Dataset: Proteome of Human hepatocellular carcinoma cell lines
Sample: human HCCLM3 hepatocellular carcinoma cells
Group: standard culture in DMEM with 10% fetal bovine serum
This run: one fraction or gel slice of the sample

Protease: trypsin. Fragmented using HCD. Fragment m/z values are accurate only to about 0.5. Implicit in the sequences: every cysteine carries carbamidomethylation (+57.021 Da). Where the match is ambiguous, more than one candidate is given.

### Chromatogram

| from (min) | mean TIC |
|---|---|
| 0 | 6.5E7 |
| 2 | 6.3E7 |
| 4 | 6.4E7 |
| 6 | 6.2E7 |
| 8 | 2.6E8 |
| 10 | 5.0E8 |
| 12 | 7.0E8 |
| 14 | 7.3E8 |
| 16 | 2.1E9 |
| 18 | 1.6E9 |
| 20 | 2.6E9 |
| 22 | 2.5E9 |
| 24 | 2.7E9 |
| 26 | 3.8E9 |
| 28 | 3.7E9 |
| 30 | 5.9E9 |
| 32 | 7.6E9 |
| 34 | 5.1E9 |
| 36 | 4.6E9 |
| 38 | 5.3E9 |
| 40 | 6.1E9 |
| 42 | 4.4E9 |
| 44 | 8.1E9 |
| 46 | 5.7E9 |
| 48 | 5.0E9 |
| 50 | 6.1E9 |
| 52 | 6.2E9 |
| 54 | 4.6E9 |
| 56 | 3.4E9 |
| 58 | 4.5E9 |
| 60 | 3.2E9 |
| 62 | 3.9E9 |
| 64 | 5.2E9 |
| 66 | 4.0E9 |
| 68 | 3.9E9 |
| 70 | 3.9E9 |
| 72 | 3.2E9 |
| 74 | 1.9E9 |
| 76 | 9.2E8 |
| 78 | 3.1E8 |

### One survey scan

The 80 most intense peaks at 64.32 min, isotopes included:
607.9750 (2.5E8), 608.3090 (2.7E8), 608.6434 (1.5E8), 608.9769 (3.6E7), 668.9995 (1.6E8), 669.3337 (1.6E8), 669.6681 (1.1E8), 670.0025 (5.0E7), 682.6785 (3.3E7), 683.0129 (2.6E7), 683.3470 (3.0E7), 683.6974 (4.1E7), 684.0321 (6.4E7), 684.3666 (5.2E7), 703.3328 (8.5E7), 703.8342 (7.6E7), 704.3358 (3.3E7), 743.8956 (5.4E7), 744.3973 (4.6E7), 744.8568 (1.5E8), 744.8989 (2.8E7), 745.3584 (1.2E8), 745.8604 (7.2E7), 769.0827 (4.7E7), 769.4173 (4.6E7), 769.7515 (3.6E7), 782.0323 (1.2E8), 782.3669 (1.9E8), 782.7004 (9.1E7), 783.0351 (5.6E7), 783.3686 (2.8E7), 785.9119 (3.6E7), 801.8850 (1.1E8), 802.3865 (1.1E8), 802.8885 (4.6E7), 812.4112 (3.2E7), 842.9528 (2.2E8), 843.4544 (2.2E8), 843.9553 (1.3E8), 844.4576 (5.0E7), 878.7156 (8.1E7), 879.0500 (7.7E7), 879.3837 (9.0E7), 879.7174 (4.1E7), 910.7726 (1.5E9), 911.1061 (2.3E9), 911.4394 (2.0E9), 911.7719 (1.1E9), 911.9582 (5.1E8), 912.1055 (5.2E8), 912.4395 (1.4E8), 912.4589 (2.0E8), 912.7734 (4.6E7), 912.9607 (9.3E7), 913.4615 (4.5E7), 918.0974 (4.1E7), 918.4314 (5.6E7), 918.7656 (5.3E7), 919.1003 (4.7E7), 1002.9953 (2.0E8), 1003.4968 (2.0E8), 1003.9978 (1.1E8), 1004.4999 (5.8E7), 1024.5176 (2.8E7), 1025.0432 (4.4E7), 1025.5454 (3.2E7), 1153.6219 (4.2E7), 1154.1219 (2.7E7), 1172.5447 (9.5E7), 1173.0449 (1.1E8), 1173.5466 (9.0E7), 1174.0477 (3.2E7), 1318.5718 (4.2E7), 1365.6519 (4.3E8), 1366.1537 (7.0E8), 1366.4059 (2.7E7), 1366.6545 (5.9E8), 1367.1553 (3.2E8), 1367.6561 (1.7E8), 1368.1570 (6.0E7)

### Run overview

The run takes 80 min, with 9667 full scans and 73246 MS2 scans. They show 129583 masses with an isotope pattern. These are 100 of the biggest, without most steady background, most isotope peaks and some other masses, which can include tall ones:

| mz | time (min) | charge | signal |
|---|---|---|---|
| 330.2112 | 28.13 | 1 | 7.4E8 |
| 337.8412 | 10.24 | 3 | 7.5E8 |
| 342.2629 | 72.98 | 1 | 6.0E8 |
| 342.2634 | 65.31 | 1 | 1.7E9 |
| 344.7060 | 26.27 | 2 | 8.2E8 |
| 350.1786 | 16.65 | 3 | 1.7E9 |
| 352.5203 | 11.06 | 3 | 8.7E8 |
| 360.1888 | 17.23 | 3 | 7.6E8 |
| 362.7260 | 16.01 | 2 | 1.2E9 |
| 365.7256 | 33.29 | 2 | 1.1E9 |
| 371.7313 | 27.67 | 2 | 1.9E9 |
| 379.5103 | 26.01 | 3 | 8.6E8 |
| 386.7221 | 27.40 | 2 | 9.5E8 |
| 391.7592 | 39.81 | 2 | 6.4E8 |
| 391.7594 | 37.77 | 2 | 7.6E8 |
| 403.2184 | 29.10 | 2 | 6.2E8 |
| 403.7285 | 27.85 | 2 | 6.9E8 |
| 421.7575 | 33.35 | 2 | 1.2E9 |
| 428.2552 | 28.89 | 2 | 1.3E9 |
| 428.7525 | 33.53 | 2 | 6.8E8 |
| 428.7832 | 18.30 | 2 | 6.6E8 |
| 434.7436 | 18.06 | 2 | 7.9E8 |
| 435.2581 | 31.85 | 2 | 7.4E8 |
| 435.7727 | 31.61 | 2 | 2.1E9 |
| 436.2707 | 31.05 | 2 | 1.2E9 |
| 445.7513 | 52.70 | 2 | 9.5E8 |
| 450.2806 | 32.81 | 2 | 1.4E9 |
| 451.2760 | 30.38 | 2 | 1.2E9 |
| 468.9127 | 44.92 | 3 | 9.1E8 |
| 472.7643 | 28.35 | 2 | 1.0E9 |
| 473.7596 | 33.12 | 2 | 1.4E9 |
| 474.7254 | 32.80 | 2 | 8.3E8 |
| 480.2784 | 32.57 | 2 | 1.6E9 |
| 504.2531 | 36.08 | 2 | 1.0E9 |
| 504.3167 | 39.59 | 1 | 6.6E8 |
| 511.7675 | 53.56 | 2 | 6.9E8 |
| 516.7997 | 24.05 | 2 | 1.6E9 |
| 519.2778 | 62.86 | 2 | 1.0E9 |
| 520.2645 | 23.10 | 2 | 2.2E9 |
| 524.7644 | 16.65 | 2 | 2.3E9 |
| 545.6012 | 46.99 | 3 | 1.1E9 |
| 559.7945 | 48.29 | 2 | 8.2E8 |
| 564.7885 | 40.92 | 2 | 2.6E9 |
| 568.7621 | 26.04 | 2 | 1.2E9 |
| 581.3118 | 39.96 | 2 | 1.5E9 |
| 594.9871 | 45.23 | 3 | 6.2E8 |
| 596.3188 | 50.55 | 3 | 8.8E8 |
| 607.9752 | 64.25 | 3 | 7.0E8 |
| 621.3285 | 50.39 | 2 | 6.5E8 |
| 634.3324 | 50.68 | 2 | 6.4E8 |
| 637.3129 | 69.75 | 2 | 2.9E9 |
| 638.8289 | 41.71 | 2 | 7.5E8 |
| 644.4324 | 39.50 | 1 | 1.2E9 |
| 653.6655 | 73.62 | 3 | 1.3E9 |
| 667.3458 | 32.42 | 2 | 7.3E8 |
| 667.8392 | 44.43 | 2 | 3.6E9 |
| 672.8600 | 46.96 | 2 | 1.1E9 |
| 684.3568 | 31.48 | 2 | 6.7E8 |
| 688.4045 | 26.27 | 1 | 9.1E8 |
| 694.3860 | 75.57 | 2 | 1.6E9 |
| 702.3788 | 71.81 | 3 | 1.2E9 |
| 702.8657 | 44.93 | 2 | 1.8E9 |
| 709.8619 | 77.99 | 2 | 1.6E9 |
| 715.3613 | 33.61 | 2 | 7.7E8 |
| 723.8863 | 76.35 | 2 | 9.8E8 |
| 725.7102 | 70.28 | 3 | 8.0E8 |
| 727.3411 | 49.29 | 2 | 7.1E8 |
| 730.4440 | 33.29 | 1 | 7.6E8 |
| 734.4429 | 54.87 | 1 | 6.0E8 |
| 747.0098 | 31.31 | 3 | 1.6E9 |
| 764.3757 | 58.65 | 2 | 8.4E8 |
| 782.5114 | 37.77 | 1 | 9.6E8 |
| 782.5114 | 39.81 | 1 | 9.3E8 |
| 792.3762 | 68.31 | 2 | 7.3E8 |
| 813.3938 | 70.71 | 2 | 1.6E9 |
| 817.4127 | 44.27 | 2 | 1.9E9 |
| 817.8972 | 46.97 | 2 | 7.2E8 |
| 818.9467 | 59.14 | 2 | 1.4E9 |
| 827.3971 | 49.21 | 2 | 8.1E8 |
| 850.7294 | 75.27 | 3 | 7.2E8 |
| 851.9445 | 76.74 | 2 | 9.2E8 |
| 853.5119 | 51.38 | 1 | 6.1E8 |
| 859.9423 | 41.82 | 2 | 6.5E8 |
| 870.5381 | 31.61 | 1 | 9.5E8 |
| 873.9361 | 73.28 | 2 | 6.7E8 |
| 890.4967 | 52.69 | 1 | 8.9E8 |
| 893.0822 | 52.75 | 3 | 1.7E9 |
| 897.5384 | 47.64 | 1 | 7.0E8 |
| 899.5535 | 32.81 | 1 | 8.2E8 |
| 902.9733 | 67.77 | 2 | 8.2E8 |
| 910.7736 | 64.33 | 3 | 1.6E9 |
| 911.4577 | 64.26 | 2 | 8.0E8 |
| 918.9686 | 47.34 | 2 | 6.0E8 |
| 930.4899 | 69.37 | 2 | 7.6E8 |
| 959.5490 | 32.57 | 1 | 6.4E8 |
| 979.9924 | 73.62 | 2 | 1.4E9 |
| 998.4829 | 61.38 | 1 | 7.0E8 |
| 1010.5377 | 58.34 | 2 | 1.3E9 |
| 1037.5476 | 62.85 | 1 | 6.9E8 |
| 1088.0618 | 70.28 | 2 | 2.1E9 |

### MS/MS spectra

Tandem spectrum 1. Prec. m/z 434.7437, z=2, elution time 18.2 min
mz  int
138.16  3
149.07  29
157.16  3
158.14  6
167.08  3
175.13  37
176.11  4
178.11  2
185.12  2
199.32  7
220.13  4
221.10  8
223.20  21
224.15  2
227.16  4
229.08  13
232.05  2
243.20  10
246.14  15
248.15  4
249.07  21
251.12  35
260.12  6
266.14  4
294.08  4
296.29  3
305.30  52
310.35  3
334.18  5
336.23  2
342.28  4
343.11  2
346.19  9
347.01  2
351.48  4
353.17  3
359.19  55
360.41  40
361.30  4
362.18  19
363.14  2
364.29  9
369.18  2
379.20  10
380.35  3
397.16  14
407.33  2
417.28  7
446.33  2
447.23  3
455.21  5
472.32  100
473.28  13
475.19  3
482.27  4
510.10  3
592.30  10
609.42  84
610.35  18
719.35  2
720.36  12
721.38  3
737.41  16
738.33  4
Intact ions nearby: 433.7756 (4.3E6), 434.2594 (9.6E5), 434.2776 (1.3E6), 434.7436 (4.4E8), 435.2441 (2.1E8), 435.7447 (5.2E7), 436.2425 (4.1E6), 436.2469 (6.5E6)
Candidates, best first:
1) MQHLIAR 0.99
Annotated peaks:
- y1-H2O, 157.16
- y1-NH3, 158.14
- y1, 175.13
- y2-NH3, 229.08
- b2-NH3, 243.20
- y2, 246.14
- b2, 260.12
- y5²⁺, 305.30
- y3-NH3, 342.28
- y3, 359.19
- b3-H2O, 379.20
- b3-H2O+i, 380.35
- b3, 397.16
- y4, 472.32
- y4+i, 473.28
- a4, 482.27
- y5-NH3, 592.30
- y5, 609.42
- y5+i, 610.35
- y6-NH3, 720.36
- y6-NH3+i, 721.38
- y6, 737.41
- y6+i, 738.33

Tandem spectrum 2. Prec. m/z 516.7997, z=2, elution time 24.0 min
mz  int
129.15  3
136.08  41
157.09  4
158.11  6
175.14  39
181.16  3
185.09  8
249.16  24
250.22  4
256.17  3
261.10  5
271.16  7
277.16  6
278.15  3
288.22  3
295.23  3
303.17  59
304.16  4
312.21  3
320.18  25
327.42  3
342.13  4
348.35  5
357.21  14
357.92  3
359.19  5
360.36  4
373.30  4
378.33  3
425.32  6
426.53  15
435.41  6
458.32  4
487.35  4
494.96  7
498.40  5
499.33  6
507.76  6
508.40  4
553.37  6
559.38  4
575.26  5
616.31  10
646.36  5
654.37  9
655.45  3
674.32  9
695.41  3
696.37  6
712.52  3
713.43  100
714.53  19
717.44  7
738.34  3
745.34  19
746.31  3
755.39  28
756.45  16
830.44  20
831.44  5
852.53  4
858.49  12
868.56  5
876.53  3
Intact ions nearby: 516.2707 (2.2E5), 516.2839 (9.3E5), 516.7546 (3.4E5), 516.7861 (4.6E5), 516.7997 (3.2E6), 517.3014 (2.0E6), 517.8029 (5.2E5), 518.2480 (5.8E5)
Candidates, best first:
1) YRPGTVALR 0.99
Annotated peaks:
- y1-H2O, 157.09
- y1-NH3, 158.11
- y1, 175.14
- y2, 288.22
- b2-NH3, 303.17
- b2, 320.18
- y7²⁺, 357.21
- y3, 359.19
- y4, 458.32
- y5, 559.38
- b5, 575.26
- y6, 616.31
- a6, 646.36
- b6, 674.32
- y7-H2O, 695.41
- y7-NH3, 696.37
- y7, 713.43
- y7+i, 714.53
- a7, 717.44
- b7, 745.34
- b7+i, 746.31
- a8, 830.44
- y8-NH3, 852.53
- b8, 858.49

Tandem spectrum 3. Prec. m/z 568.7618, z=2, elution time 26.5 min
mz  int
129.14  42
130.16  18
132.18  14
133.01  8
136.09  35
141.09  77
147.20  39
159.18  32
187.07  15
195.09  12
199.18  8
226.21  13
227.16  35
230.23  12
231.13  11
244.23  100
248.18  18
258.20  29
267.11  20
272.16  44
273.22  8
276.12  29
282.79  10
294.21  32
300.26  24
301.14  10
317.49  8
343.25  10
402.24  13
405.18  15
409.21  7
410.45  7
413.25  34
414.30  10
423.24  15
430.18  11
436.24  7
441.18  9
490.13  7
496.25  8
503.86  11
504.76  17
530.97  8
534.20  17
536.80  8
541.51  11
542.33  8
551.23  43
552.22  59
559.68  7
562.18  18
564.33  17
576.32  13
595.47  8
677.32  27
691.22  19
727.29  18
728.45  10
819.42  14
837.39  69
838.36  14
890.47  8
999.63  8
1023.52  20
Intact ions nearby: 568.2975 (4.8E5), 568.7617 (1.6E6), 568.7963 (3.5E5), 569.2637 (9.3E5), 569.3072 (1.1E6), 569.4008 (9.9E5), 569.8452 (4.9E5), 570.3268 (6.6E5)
Candidates, best first:
1) LWCTYHEK 0.99
Annotated peaks:
- y1-H2O, 129.14
- imm(Y), 136.09
- y1, 147.20
- imm(W), 159.18
- y2-H2O, 258.20
- a2, 272.16
- y2, 276.12
- b2, 300.26
- y6-H2O²⁺, 410.45
- y3, 413.25
- y3+i, 414.30
- parent-H2O²⁺, 559.68
- y4, 576.32
- y5, 677.32
- y6-H2O, 819.42
- y6, 837.39
- y6+i, 838.36
- y7, 1023.52

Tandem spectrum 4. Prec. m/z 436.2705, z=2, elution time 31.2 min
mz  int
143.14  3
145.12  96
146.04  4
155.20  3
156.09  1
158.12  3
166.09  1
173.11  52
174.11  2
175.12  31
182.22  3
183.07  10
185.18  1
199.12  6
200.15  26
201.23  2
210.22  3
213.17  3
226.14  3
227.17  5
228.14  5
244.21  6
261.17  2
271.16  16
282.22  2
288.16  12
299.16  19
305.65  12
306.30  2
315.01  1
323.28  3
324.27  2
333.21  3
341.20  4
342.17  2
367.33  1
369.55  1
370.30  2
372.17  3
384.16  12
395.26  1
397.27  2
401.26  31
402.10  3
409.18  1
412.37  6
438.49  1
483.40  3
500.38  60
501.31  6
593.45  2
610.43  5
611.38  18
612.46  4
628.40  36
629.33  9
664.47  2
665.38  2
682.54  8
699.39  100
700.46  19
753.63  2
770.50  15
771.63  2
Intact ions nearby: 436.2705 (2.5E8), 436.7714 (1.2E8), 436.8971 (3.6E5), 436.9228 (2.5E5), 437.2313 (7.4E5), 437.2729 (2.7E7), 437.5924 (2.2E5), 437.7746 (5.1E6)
Candidates, best first:
1) TAAQVLIR 0.98
Annotated peaks:
- a2, 145.12
- b2-H2O, 155.20
- y1-NH3, 158.12
- b2, 173.11
- y1, 175.12
- b3-H2O, 226.14
- b3, 244.21
- y2-NH3, 271.16
- y2, 288.16
- b4, 372.17
- y3-NH3, 384.16
- y3, 401.26
- y3+i, 402.10
- y4-NH3, 483.40
- y4, 500.38
- y4+i, 501.31
- y5-H2O, 610.43
- y5-NH3, 611.38
- y5-NH3+i, 612.46
- y5, 628.40
- y5+i, 629.33
- y6, 699.39
- y6+i, 700.46
- y7, 770.50
- y7+i, 771.63

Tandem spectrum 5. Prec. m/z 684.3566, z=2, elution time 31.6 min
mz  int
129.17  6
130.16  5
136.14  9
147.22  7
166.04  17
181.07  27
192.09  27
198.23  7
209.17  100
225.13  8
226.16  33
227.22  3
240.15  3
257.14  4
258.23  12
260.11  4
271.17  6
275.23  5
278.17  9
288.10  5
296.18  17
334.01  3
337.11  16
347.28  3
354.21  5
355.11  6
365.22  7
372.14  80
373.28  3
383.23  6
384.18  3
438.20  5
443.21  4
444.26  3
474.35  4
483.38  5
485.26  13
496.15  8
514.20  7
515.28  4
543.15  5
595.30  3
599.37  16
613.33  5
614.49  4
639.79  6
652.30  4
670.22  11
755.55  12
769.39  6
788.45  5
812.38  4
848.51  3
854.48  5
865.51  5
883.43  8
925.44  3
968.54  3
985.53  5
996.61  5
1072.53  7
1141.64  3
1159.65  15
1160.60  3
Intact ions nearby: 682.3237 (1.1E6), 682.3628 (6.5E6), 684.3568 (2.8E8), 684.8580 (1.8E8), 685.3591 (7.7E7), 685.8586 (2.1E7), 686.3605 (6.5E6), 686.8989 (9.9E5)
Candidates, best first:
1) AHSSMVGVNLPQK 0.99
Annotated peaks:
- y1-H2O, 129.17
- y1, 147.22
- a2, 181.07
- b2-NH3, 192.09
- b2, 209.17
- y2-H2O, 257.14
- y2-NH3, 258.23
- y2, 275.23
- b3-H2O, 278.17
- b3, 296.18
- y3-H2O, 354.21
- b4-H2O, 365.22
- y3, 372.14
- y3+i, 373.28
- b4, 383.23
- y4, 485.26
- b5-H2O, 496.15
- b5, 514.20
- b6-H2O, 595.30
- y5, 599.37
- b6, 613.33
- b7-H2O, 652.30
- b7, 670.22
- y7, 755.55
- b8, 769.39
- y8, 854.48
- b9-H2O, 865.51
- b9, 883.43
- y9, 985.53
- b10, 996.61
- y10, 1072.53
- y11-H2O, 1141.64
- y11, 1159.65
- y11+i, 1160.60

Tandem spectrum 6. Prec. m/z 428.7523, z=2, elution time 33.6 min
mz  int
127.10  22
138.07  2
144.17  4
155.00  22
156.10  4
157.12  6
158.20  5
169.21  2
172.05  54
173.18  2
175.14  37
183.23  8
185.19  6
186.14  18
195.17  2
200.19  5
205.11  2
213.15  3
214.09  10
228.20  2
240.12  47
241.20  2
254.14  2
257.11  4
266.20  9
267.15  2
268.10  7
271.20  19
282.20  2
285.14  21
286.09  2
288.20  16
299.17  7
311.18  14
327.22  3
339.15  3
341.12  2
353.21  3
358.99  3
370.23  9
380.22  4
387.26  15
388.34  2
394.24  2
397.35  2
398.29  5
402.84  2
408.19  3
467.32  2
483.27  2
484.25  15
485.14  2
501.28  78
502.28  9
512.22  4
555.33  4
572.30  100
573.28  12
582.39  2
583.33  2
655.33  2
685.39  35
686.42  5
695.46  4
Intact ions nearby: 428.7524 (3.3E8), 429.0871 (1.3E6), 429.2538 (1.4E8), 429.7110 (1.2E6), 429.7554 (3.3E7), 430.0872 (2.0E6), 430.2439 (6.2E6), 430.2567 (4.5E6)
Candidates, best first:
1) GNLANVIR 0.99
Annotated peaks:
- a2, 144.17
- b2-NH3, 155.00
- y1-H2O, 157.12
- b2, 172.05
- y1, 175.14
- a3, 257.11
- b3-NH3, 268.10
- y2-NH3, 271.20
- b3, 285.14
- y2, 288.20
- b4-NH3, 339.15
- y3-NH3, 370.23
- y3, 387.26
- y3+i, 388.34
- y4-NH3, 484.25
- y4-NH3+i, 485.14
- y4, 501.28
- y4+i, 502.28
- y5-NH3, 555.33
- y5, 572.30
- y5+i, 573.28
- y6, 685.39
- y6+i, 686.42

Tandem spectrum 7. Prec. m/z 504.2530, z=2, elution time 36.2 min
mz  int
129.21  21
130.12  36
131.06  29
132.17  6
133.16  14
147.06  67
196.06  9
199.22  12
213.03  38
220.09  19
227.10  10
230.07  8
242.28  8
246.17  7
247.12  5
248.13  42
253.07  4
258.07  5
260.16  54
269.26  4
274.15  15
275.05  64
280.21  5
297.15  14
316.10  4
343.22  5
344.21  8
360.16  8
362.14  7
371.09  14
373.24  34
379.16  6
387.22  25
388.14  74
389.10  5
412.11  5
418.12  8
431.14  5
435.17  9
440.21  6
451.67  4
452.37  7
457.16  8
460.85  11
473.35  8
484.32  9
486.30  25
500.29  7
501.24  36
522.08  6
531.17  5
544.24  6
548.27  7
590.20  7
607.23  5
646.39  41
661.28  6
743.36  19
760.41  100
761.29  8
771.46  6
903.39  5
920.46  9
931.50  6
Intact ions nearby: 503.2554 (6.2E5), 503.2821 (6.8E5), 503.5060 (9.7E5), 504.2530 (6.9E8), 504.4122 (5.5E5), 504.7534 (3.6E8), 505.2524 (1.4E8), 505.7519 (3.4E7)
Candidates, best first:
1) SCNCLLLK 0.99
Annotated peaks:
- y1, 147.06
- a2, 220.09
- b2-H2O, 230.07
- b2, 248.13
- y2, 260.16
- b3-H2O, 344.21
- b3, 362.14
- y3, 373.24
- y7²⁺, 460.85
- y4, 486.30
- b4, 522.08
- a5, 607.23
- y5, 646.39
- y6-NH3, 743.36
- y6, 760.41
- y6+i, 761.29
- y7-NH3, 903.39
- y7, 920.46

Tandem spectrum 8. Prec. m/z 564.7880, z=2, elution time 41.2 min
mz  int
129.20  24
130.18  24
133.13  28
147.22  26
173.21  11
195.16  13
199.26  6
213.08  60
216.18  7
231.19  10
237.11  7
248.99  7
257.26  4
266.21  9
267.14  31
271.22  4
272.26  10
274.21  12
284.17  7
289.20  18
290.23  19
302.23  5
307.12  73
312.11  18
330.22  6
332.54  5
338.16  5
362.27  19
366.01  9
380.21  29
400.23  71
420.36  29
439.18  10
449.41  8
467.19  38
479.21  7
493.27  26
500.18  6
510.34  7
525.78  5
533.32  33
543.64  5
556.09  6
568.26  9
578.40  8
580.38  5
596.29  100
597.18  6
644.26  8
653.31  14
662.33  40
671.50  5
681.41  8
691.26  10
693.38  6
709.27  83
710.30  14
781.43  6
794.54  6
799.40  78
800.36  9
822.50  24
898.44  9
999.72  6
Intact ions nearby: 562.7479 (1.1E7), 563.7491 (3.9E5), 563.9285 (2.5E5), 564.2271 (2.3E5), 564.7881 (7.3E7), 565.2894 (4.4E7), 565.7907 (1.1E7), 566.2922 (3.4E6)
Candidates, best first:
1) (ac)-STVHEILCK 0.99
Annotated peaks:
- y1-H2O, 129.20
- b1 or y1-NH3, 130.18
- y1, 147.22
- b2-H2O, 213.08
- b2, 231.19
- y4²⁺, 267.14
- y2-H2O, 289.20
- a3, 302.23
- y2, 307.12
- b3-H2O, 312.11
- b3, 330.22
- y6²⁺, 400.23
- y3, 420.36
- b4, 467.19
- y8²⁺, 500.18
- y4, 533.32
- a5, 568.26
- b5, 596.29
- b5+i, 597.18
- y5, 662.33
- a6, 681.41
- b6-H2O, 691.26
- b6, 709.27
- b6+i, 710.30
- y6-H2O, 781.43
- a7, 794.54
- y6, 799.40
- y6+i, 800.36
- b7, 822.50
- y7, 898.44

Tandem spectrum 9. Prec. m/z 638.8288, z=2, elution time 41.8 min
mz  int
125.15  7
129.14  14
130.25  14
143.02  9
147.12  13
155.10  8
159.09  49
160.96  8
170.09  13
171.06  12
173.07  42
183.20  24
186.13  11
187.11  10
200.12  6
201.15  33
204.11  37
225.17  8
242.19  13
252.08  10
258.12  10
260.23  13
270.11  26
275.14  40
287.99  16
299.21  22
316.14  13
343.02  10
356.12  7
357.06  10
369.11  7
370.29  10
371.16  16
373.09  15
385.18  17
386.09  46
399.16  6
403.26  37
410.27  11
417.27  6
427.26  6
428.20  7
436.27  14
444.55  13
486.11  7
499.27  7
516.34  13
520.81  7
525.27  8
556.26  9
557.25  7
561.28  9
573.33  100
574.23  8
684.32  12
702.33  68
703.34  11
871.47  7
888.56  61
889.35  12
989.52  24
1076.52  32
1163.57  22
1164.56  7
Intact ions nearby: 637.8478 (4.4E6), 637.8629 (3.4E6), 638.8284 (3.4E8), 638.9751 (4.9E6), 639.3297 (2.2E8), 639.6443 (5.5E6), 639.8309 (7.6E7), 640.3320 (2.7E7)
Candidates, best first:
1) LSSTWEGIQAGK 0.99
Annotated peaks:
- y1-H2O, 129.14
- y1, 147.12
- imm(W), 159.09
- a2, 173.07
- b2-H2O, 183.20
- y2-H2O, 186.13
- b2, 201.15
- y2, 204.11
- y3-NH3, 258.12
- a3, 260.23
- b3-H2O, 270.11
- y3, 275.14
- b4-H2O, 371.16
- y4-H2O, 385.18
- y4, 403.26
- y5-NH3, 499.27
- y5, 516.34
- y6-NH3, 556.26
- y6, 573.33
- y6+i, 574.23
- y7, 702.33
- y7+i, 703.34
- y8-NH3, 871.47
- y8, 888.56
- y9, 989.52
- y10, 1076.52
- y11, 1163.57
- y11+i, 1164.56

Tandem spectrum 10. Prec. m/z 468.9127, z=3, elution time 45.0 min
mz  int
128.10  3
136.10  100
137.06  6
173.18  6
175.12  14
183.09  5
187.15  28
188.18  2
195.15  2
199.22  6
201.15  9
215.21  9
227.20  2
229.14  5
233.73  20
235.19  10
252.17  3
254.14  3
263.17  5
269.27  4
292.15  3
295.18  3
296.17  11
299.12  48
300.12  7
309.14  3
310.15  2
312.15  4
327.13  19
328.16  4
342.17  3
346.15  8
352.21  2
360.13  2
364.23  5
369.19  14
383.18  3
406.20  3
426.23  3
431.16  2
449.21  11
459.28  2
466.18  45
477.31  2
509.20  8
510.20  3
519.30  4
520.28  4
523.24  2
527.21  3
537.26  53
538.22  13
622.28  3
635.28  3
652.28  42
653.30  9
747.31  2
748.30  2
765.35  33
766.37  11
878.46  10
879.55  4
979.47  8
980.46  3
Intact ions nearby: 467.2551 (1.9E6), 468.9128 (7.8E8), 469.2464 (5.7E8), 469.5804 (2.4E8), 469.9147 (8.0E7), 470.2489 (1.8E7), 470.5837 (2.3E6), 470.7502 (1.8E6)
Candidates, best first:
1) YYVTIIDAPGHR 0.99
Annotated peaks:
- imm(Y), 136.10
- y1, 175.12
- y4²⁺, 233.73
- y5²⁺, 269.27
- a2, 299.12
- b2-H2O, 309.14
- y2, 312.15
- b2, 327.13
- y3, 369.19
- y7²⁺, 383.18
- y4-NH3, 449.21
- y4, 466.18
- b4-H2O, 509.20
- b4-H2O+i, 510.20
- y5-NH3, 520.28
- b4, 527.21
- y5, 537.26
- y5+i, 538.22
- b5-H2O, 622.28
- y6-NH3, 635.28
- y6, 652.28
- y6+i, 653.30
- y7, 765.35
- y7+i, 766.37
- y8, 878.46
- y8+i, 879.55
- y9, 979.47
- y9+i, 980.46

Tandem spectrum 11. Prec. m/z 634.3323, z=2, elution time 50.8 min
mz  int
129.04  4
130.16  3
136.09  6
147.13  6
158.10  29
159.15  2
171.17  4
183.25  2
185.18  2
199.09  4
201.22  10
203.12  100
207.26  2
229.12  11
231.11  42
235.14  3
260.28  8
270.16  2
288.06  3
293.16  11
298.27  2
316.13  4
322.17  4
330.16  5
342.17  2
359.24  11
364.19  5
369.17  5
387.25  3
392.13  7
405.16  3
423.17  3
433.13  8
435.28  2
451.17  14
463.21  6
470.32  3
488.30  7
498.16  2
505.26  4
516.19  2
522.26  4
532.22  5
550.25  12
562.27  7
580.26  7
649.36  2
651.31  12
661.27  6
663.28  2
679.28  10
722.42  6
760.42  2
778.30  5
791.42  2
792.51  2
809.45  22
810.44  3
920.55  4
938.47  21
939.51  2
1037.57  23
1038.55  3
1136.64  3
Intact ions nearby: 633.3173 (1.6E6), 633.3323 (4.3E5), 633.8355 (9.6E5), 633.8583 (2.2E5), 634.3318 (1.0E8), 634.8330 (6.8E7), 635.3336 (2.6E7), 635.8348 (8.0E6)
Candidates, best first:
1) MVVESAYEVIK 0.99
Annotated peaks:
- y1-H2O, 129.04
- imm(Y), 136.09
- y1, 147.13
- a2, 203.12
- b2, 231.11
- y2, 260.28
- b3, 330.16
- y3, 359.24
- y4-H2O, 470.32
- y4, 488.30
- y5, 651.31
- y6, 722.42
- y7-H2O, 791.42
- y7, 809.45
- y7+i, 810.44
- y8-H2O, 920.55
- y8, 938.47
- y8+i, 939.51
- y9, 1037.57
- y9+i, 1038.55
- y10, 1136.64

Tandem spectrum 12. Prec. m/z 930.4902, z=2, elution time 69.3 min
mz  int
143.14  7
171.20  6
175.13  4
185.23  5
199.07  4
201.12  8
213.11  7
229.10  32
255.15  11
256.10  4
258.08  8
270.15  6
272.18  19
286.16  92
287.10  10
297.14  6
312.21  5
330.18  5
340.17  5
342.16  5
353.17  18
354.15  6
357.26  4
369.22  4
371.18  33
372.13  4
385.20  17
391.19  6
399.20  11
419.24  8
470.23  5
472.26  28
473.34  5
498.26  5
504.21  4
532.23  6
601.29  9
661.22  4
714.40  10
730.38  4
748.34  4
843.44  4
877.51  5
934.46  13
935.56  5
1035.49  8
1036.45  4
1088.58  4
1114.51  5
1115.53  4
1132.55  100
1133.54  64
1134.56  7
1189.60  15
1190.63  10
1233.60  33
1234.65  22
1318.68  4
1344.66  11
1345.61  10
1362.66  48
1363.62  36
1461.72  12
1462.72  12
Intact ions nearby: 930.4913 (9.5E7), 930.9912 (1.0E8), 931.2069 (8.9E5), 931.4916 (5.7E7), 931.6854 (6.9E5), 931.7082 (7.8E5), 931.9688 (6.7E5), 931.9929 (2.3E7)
Candidates, best first:
1) LDGLVETPTGYIESLPR 0.99
Annotated peaks:
- y1, 175.13
- a2, 201.12
- b2, 229.10
- y2-NH3, 255.15
- a3, 258.08
- y2, 272.18
- b3, 286.16
- a4, 371.18
- y3, 385.20
- b4, 399.20
- a5, 470.23
- y4, 472.26
- y4+i, 473.34
- b5, 498.26
- y5, 601.29
- y6, 714.40
- y7, 877.51
- y8, 934.46
- y8+i, 935.56
- y9, 1035.49
- y9+i, 1036.45
- y10-H2O, 1114.51
- y10, 1132.55
- y10+i, 1133.54
- y11, 1233.60
- y11+i, 1234.65
- y12-H2O, 1344.66
- y12, 1362.66
- y12+i, 1363.62
- y13, 1461.72
- y13+i, 1462.72

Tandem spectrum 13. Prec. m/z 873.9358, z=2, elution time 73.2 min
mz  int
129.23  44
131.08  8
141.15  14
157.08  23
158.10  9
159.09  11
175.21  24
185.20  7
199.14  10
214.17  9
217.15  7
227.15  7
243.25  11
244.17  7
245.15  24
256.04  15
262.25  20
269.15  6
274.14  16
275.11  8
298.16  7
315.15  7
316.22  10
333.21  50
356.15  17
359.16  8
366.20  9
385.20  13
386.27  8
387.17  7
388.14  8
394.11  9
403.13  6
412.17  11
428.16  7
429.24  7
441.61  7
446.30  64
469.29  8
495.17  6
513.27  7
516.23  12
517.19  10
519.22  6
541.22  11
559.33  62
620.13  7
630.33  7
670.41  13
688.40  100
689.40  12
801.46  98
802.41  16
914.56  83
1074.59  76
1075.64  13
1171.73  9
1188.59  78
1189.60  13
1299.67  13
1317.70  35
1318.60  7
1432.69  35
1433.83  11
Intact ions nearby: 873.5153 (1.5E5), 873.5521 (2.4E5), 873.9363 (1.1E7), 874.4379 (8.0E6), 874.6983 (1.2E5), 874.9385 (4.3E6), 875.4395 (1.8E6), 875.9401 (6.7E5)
Candidates, best first:
1) GVGTDENCLIEILASR 0.99
Annotated peaks:
- a2, 129.23
- b2, 157.08
- y1, 175.21
- b3, 214.17
- y2-NH3, 245.15
- y2, 262.25
- b4-NH3, 298.16
- y3-NH3, 316.22
- y3, 333.21
- b5-H2O, 412.17
- y4-H2O, 428.16
- y4, 446.30
- b6-H2O, 541.22
- y5, 559.33
- y6-H2O, 670.41
- y6, 688.40
- y6+i, 689.40
- y7, 801.46
- y7+i, 802.41
- y8, 914.56
- y9, 1074.59
- y9+i, 1075.64
- y10, 1188.59
- y10+i, 1189.60
- y11-H2O, 1299.67
- y11, 1317.70
- y11+i, 1318.60
- y12, 1432.69
- y12+i, 1433.83

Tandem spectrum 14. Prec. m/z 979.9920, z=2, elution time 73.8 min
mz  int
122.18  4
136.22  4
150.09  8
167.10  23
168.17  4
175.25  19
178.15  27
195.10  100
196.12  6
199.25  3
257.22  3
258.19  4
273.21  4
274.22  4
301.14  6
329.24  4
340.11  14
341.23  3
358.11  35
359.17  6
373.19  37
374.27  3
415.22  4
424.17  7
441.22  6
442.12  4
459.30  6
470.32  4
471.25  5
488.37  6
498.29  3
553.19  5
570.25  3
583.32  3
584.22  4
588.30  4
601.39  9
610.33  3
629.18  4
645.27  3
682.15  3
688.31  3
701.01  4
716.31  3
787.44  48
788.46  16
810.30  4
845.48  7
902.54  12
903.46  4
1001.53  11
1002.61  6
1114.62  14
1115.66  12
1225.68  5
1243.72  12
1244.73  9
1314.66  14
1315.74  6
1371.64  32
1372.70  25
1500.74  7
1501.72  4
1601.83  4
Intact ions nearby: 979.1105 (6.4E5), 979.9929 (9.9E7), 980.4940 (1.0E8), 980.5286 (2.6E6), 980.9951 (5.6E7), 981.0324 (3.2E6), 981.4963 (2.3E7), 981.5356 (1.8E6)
Candidates, best first:
1) GHYTEGAELVDSVLDVVR 0.99
Annotated peaks:
- a2, 167.10
- y1, 175.25
- b2, 195.10
- y2-NH3, 257.22
- y2, 274.22
- b3-H2O, 340.11
- b3, 358.11
- b3+i, 359.17
- y3, 373.19
- y3+i, 374.27
- b4-H2O, 441.22
- b4, 459.30
- y4-H2O, 470.32
- y4-NH3, 471.25
- y4, 488.37
- b5-H2O, 570.25
- y5-H2O, 583.32
- b5, 588.30
- y5, 601.39
- b6, 645.27
- a7, 688.31
- b7, 716.31
- y7, 787.44
- y7+i, 788.46
- y8, 902.54
- y8+i, 903.46
- y9, 1001.53
- y9+i, 1002.61
- y10, 1114.62
- y11-H2O, 1225.68
- y11, 1243.72
- y11+i, 1244.73
- y12, 1314.66
- y12+i, 1315.74
- y13, 1371.64
- y13+i, 1372.70
- y14, 1500.74
- y14+i, 1501.72
- y15, 1601.83

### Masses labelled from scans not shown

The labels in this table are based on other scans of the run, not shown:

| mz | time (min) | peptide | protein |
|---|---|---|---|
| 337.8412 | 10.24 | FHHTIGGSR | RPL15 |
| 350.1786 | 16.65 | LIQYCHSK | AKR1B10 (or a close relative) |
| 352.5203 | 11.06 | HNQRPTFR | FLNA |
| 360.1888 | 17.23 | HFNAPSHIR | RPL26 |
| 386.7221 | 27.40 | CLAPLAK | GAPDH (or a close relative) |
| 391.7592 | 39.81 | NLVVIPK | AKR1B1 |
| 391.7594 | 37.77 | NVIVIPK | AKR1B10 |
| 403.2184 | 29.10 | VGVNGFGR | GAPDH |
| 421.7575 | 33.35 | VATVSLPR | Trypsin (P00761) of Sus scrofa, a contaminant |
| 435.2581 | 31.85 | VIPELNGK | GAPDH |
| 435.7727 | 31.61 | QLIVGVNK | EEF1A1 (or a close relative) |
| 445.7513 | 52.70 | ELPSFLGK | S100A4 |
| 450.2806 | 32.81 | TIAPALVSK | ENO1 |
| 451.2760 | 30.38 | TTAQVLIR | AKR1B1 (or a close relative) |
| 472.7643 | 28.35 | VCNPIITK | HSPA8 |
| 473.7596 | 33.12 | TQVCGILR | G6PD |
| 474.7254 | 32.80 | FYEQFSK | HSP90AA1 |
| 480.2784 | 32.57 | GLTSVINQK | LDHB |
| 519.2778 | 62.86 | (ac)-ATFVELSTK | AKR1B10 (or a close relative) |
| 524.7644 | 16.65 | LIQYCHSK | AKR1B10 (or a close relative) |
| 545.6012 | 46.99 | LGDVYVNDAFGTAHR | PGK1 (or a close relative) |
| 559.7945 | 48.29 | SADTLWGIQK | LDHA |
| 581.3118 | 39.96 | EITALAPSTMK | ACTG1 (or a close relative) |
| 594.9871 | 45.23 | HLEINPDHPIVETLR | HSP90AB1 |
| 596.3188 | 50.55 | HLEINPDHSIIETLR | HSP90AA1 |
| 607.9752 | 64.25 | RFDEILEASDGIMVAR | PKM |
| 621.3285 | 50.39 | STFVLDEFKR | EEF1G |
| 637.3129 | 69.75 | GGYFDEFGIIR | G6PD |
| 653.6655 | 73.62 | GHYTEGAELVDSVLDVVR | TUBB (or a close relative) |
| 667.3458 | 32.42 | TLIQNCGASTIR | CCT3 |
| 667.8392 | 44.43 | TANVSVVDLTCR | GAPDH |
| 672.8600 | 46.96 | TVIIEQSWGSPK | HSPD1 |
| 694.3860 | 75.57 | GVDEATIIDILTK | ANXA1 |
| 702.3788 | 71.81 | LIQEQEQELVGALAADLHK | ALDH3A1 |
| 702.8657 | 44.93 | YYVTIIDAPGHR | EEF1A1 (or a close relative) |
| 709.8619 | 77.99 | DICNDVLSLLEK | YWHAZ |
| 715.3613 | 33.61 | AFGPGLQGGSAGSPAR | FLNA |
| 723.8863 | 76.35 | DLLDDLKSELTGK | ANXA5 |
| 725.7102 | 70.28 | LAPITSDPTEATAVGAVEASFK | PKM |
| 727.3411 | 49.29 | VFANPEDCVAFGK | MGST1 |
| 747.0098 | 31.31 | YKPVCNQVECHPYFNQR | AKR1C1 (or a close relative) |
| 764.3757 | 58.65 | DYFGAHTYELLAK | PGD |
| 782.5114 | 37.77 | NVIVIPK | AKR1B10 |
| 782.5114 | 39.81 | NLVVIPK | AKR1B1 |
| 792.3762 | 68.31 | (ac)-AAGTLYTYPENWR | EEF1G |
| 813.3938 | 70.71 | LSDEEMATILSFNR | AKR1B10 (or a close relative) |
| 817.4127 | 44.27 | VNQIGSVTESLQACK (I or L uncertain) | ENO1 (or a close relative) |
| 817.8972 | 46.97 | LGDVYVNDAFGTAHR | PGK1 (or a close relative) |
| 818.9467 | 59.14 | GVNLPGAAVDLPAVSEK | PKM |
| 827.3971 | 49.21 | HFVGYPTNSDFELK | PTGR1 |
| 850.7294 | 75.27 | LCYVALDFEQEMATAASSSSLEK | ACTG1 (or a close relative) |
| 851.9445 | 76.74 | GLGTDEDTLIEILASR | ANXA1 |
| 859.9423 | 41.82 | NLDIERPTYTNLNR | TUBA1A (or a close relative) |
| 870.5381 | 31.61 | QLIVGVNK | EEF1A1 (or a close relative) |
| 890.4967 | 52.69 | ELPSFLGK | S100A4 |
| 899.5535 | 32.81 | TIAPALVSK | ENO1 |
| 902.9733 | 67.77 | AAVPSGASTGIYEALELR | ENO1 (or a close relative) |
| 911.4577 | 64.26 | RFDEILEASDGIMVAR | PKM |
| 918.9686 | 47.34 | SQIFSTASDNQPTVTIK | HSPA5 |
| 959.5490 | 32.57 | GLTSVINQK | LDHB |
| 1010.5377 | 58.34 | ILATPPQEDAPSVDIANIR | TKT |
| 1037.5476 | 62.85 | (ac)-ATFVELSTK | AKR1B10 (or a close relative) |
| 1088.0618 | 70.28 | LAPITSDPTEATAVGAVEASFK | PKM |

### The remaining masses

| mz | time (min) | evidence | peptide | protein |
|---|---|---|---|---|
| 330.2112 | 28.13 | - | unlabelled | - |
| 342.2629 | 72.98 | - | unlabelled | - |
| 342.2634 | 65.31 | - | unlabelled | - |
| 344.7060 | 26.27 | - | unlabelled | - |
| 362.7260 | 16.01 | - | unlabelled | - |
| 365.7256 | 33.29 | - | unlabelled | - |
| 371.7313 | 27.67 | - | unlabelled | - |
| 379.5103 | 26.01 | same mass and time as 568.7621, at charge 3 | LWCTYHEK | AKR1B1 |
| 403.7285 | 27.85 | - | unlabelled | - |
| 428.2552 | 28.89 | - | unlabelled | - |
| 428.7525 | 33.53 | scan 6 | GNLANVIR | SLC25A4 (or a close relative) |
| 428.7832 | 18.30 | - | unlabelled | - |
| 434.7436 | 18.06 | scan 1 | MQHLIAR | PKM |
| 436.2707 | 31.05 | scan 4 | TAAQVLIR | AKR1B10 |
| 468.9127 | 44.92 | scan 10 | YYVTIIDAPGHR | EEF1A1 (or a close relative) |
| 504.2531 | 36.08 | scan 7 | SCNCLLLK | ENO1 |
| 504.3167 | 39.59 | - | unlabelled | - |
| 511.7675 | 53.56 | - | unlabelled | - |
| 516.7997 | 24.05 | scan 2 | YRPGTVALR | H3-7 (or a close relative) |
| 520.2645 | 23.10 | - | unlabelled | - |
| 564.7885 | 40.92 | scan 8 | (ac)-STVHEILCK | ANXA2 (or a close relative) |
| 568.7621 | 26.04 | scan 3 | LWCTYHEK | AKR1B1 |
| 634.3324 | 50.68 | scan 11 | MVVESAYEVIK | LDHB |
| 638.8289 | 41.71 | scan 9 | LSSTWEGIQAGK | TALDO1 |
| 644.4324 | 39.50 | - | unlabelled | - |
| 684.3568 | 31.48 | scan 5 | AHSSMVGVNLPQK | PGK1 |
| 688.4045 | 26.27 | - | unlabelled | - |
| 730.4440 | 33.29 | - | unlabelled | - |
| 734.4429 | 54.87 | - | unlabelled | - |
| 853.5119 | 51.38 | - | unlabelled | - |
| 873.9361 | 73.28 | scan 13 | GVGTDENCLIEILASR | ANXA10 |
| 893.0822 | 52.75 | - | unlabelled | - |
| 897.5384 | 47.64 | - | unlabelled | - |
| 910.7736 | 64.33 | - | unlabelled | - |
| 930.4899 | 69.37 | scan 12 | LDGLVETPTGYIESLPR | NAP1L1 |
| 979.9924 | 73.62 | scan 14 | GHYTEGAELVDSVLDVVR | TUBB (or a close relative) |
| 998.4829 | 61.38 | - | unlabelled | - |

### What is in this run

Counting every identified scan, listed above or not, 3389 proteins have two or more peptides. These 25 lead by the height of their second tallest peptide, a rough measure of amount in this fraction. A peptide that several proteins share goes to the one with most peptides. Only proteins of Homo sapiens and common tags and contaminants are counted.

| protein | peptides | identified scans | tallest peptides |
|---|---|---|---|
| Elongation factor 1-alpha 1 (EEF1A1, P68104) (or a close relative) | 21 | 58 | 2.1E9 1.8E9 3.2E8 |
| Aldo-keto reductase family 1 member B10 (AKR1B10, O60218) | 23 | 76 | 2.3E9 1.6E9 1.2E9 |
| Annexin A2 (ANXA2, P07355) | 22 | 68 | 2.6E9 1.6E9 5.1E8 |
| Actin, cytoplasmic 2 (ACTG1, P63261) | 37 | 415 | 1.8E9 1.5E9 7.4E8 |
| Pyruvate kinase PKM (PKM, P14618) | 36 | 260 | 2.1E9 1.4E9 8.0E8 |
| Glucose-6-phosphate 1-dehydrogenase (G6PD, P11413) | 41 | 212 | 2.9E9 1.4E9 5.7E8 |
| Alpha-enolase (ENO1, P06733) | 24 | 96 | 1.9E9 1.4E9 1.0E9 |
| Aldo-keto reductase family 1 member C1 (AKR1C1, Q04828) (or a close relative) | 20 | 103 | 1.6E9 1.3E9 3.8E8 |
| Aldo-keto reductase family 1 member B1 (AKR1B1, P15121) | 16 | 51 | 2.2E9 1.2E9 1.2E9 |
| Heat shock cognate 71 kDa protein (HSPA8, P11142) | 32 | 131 | 1.1E9 1.0E9 5.0E8 |
| Glyceraldehyde-3-phosphate dehydrogenase (GAPDH, P04406) | 31 | 168 | 3.6E9 9.5E8 7.4E8 |
| Annexin A1 (ANXA1, P04083) | 17 | 70 | 1.6E9 9.2E8 3.3E8 |
| 6-phosphogluconate dehydrogenase, decarboxylating (PGD, P52209) | 12 | 61 | 1.4E9 8.4E8 3.9E8 |
| Heat shock protein HSP 90-alpha (HSP90AA1, P07900) | 15 | 50 | 8.8E8 8.3E8 4.5E8 |
| Filamin-A (FLNA, P21333) | 87 | 207 | 8.7E8 7.7E8 5.7E8 |
| 60 kDa heat shock protein, mitochondrial (HSPD1, P10809) | 31 | 136 | 1.1E9 7.5E8 3.7E8 |
| Phosphoglycerate kinase 1 (PGK1, P00558) | 28 | 228 | 1.1E9 6.7E8 6.0E8 |
| Tubulin alpha-1A chain (TUBA1A, Q71U36) (or a close relative) | 22 | 87 | 1.7E9 6.5E8 3.9E8 |
| Elongation factor 1-gamma (EEF1G, P26641) | 15 | 37 | 7.3E8 6.5E8 4.7E8 |
| L-lactate dehydrogenase B chain (LDHB, P07195) | 9 | 45 | 1.6E9 6.4E8 3.6E8 |
| Nicotinamide phosphoribosyltransferase (NAMPT, P43490) | 24 | 82 | 7.7E8 5.6E8 5.0E8 |
| Aldehyde dehydrogenase, dimeric NADP-preferring (ALDH3A1, P30838) | 15 | 74 | 1.2E9 5.6E8 3.2E8 |
| Fructose-bisphosphate aldolase A (ALDOA, P04075) | 20 | 56 | 5.2E8 5.1E8 2.6E8 |
| Protein disulfide-isomerase (P4HB, P07237) | 20 | 86 | 5.5E8 5.0E8 3.8E8 |
| 14-3-3 protein zeta/delta (YWHAZ, P63104) | 10 | 25 | 1.6E9 5.0E8 7.2E7 |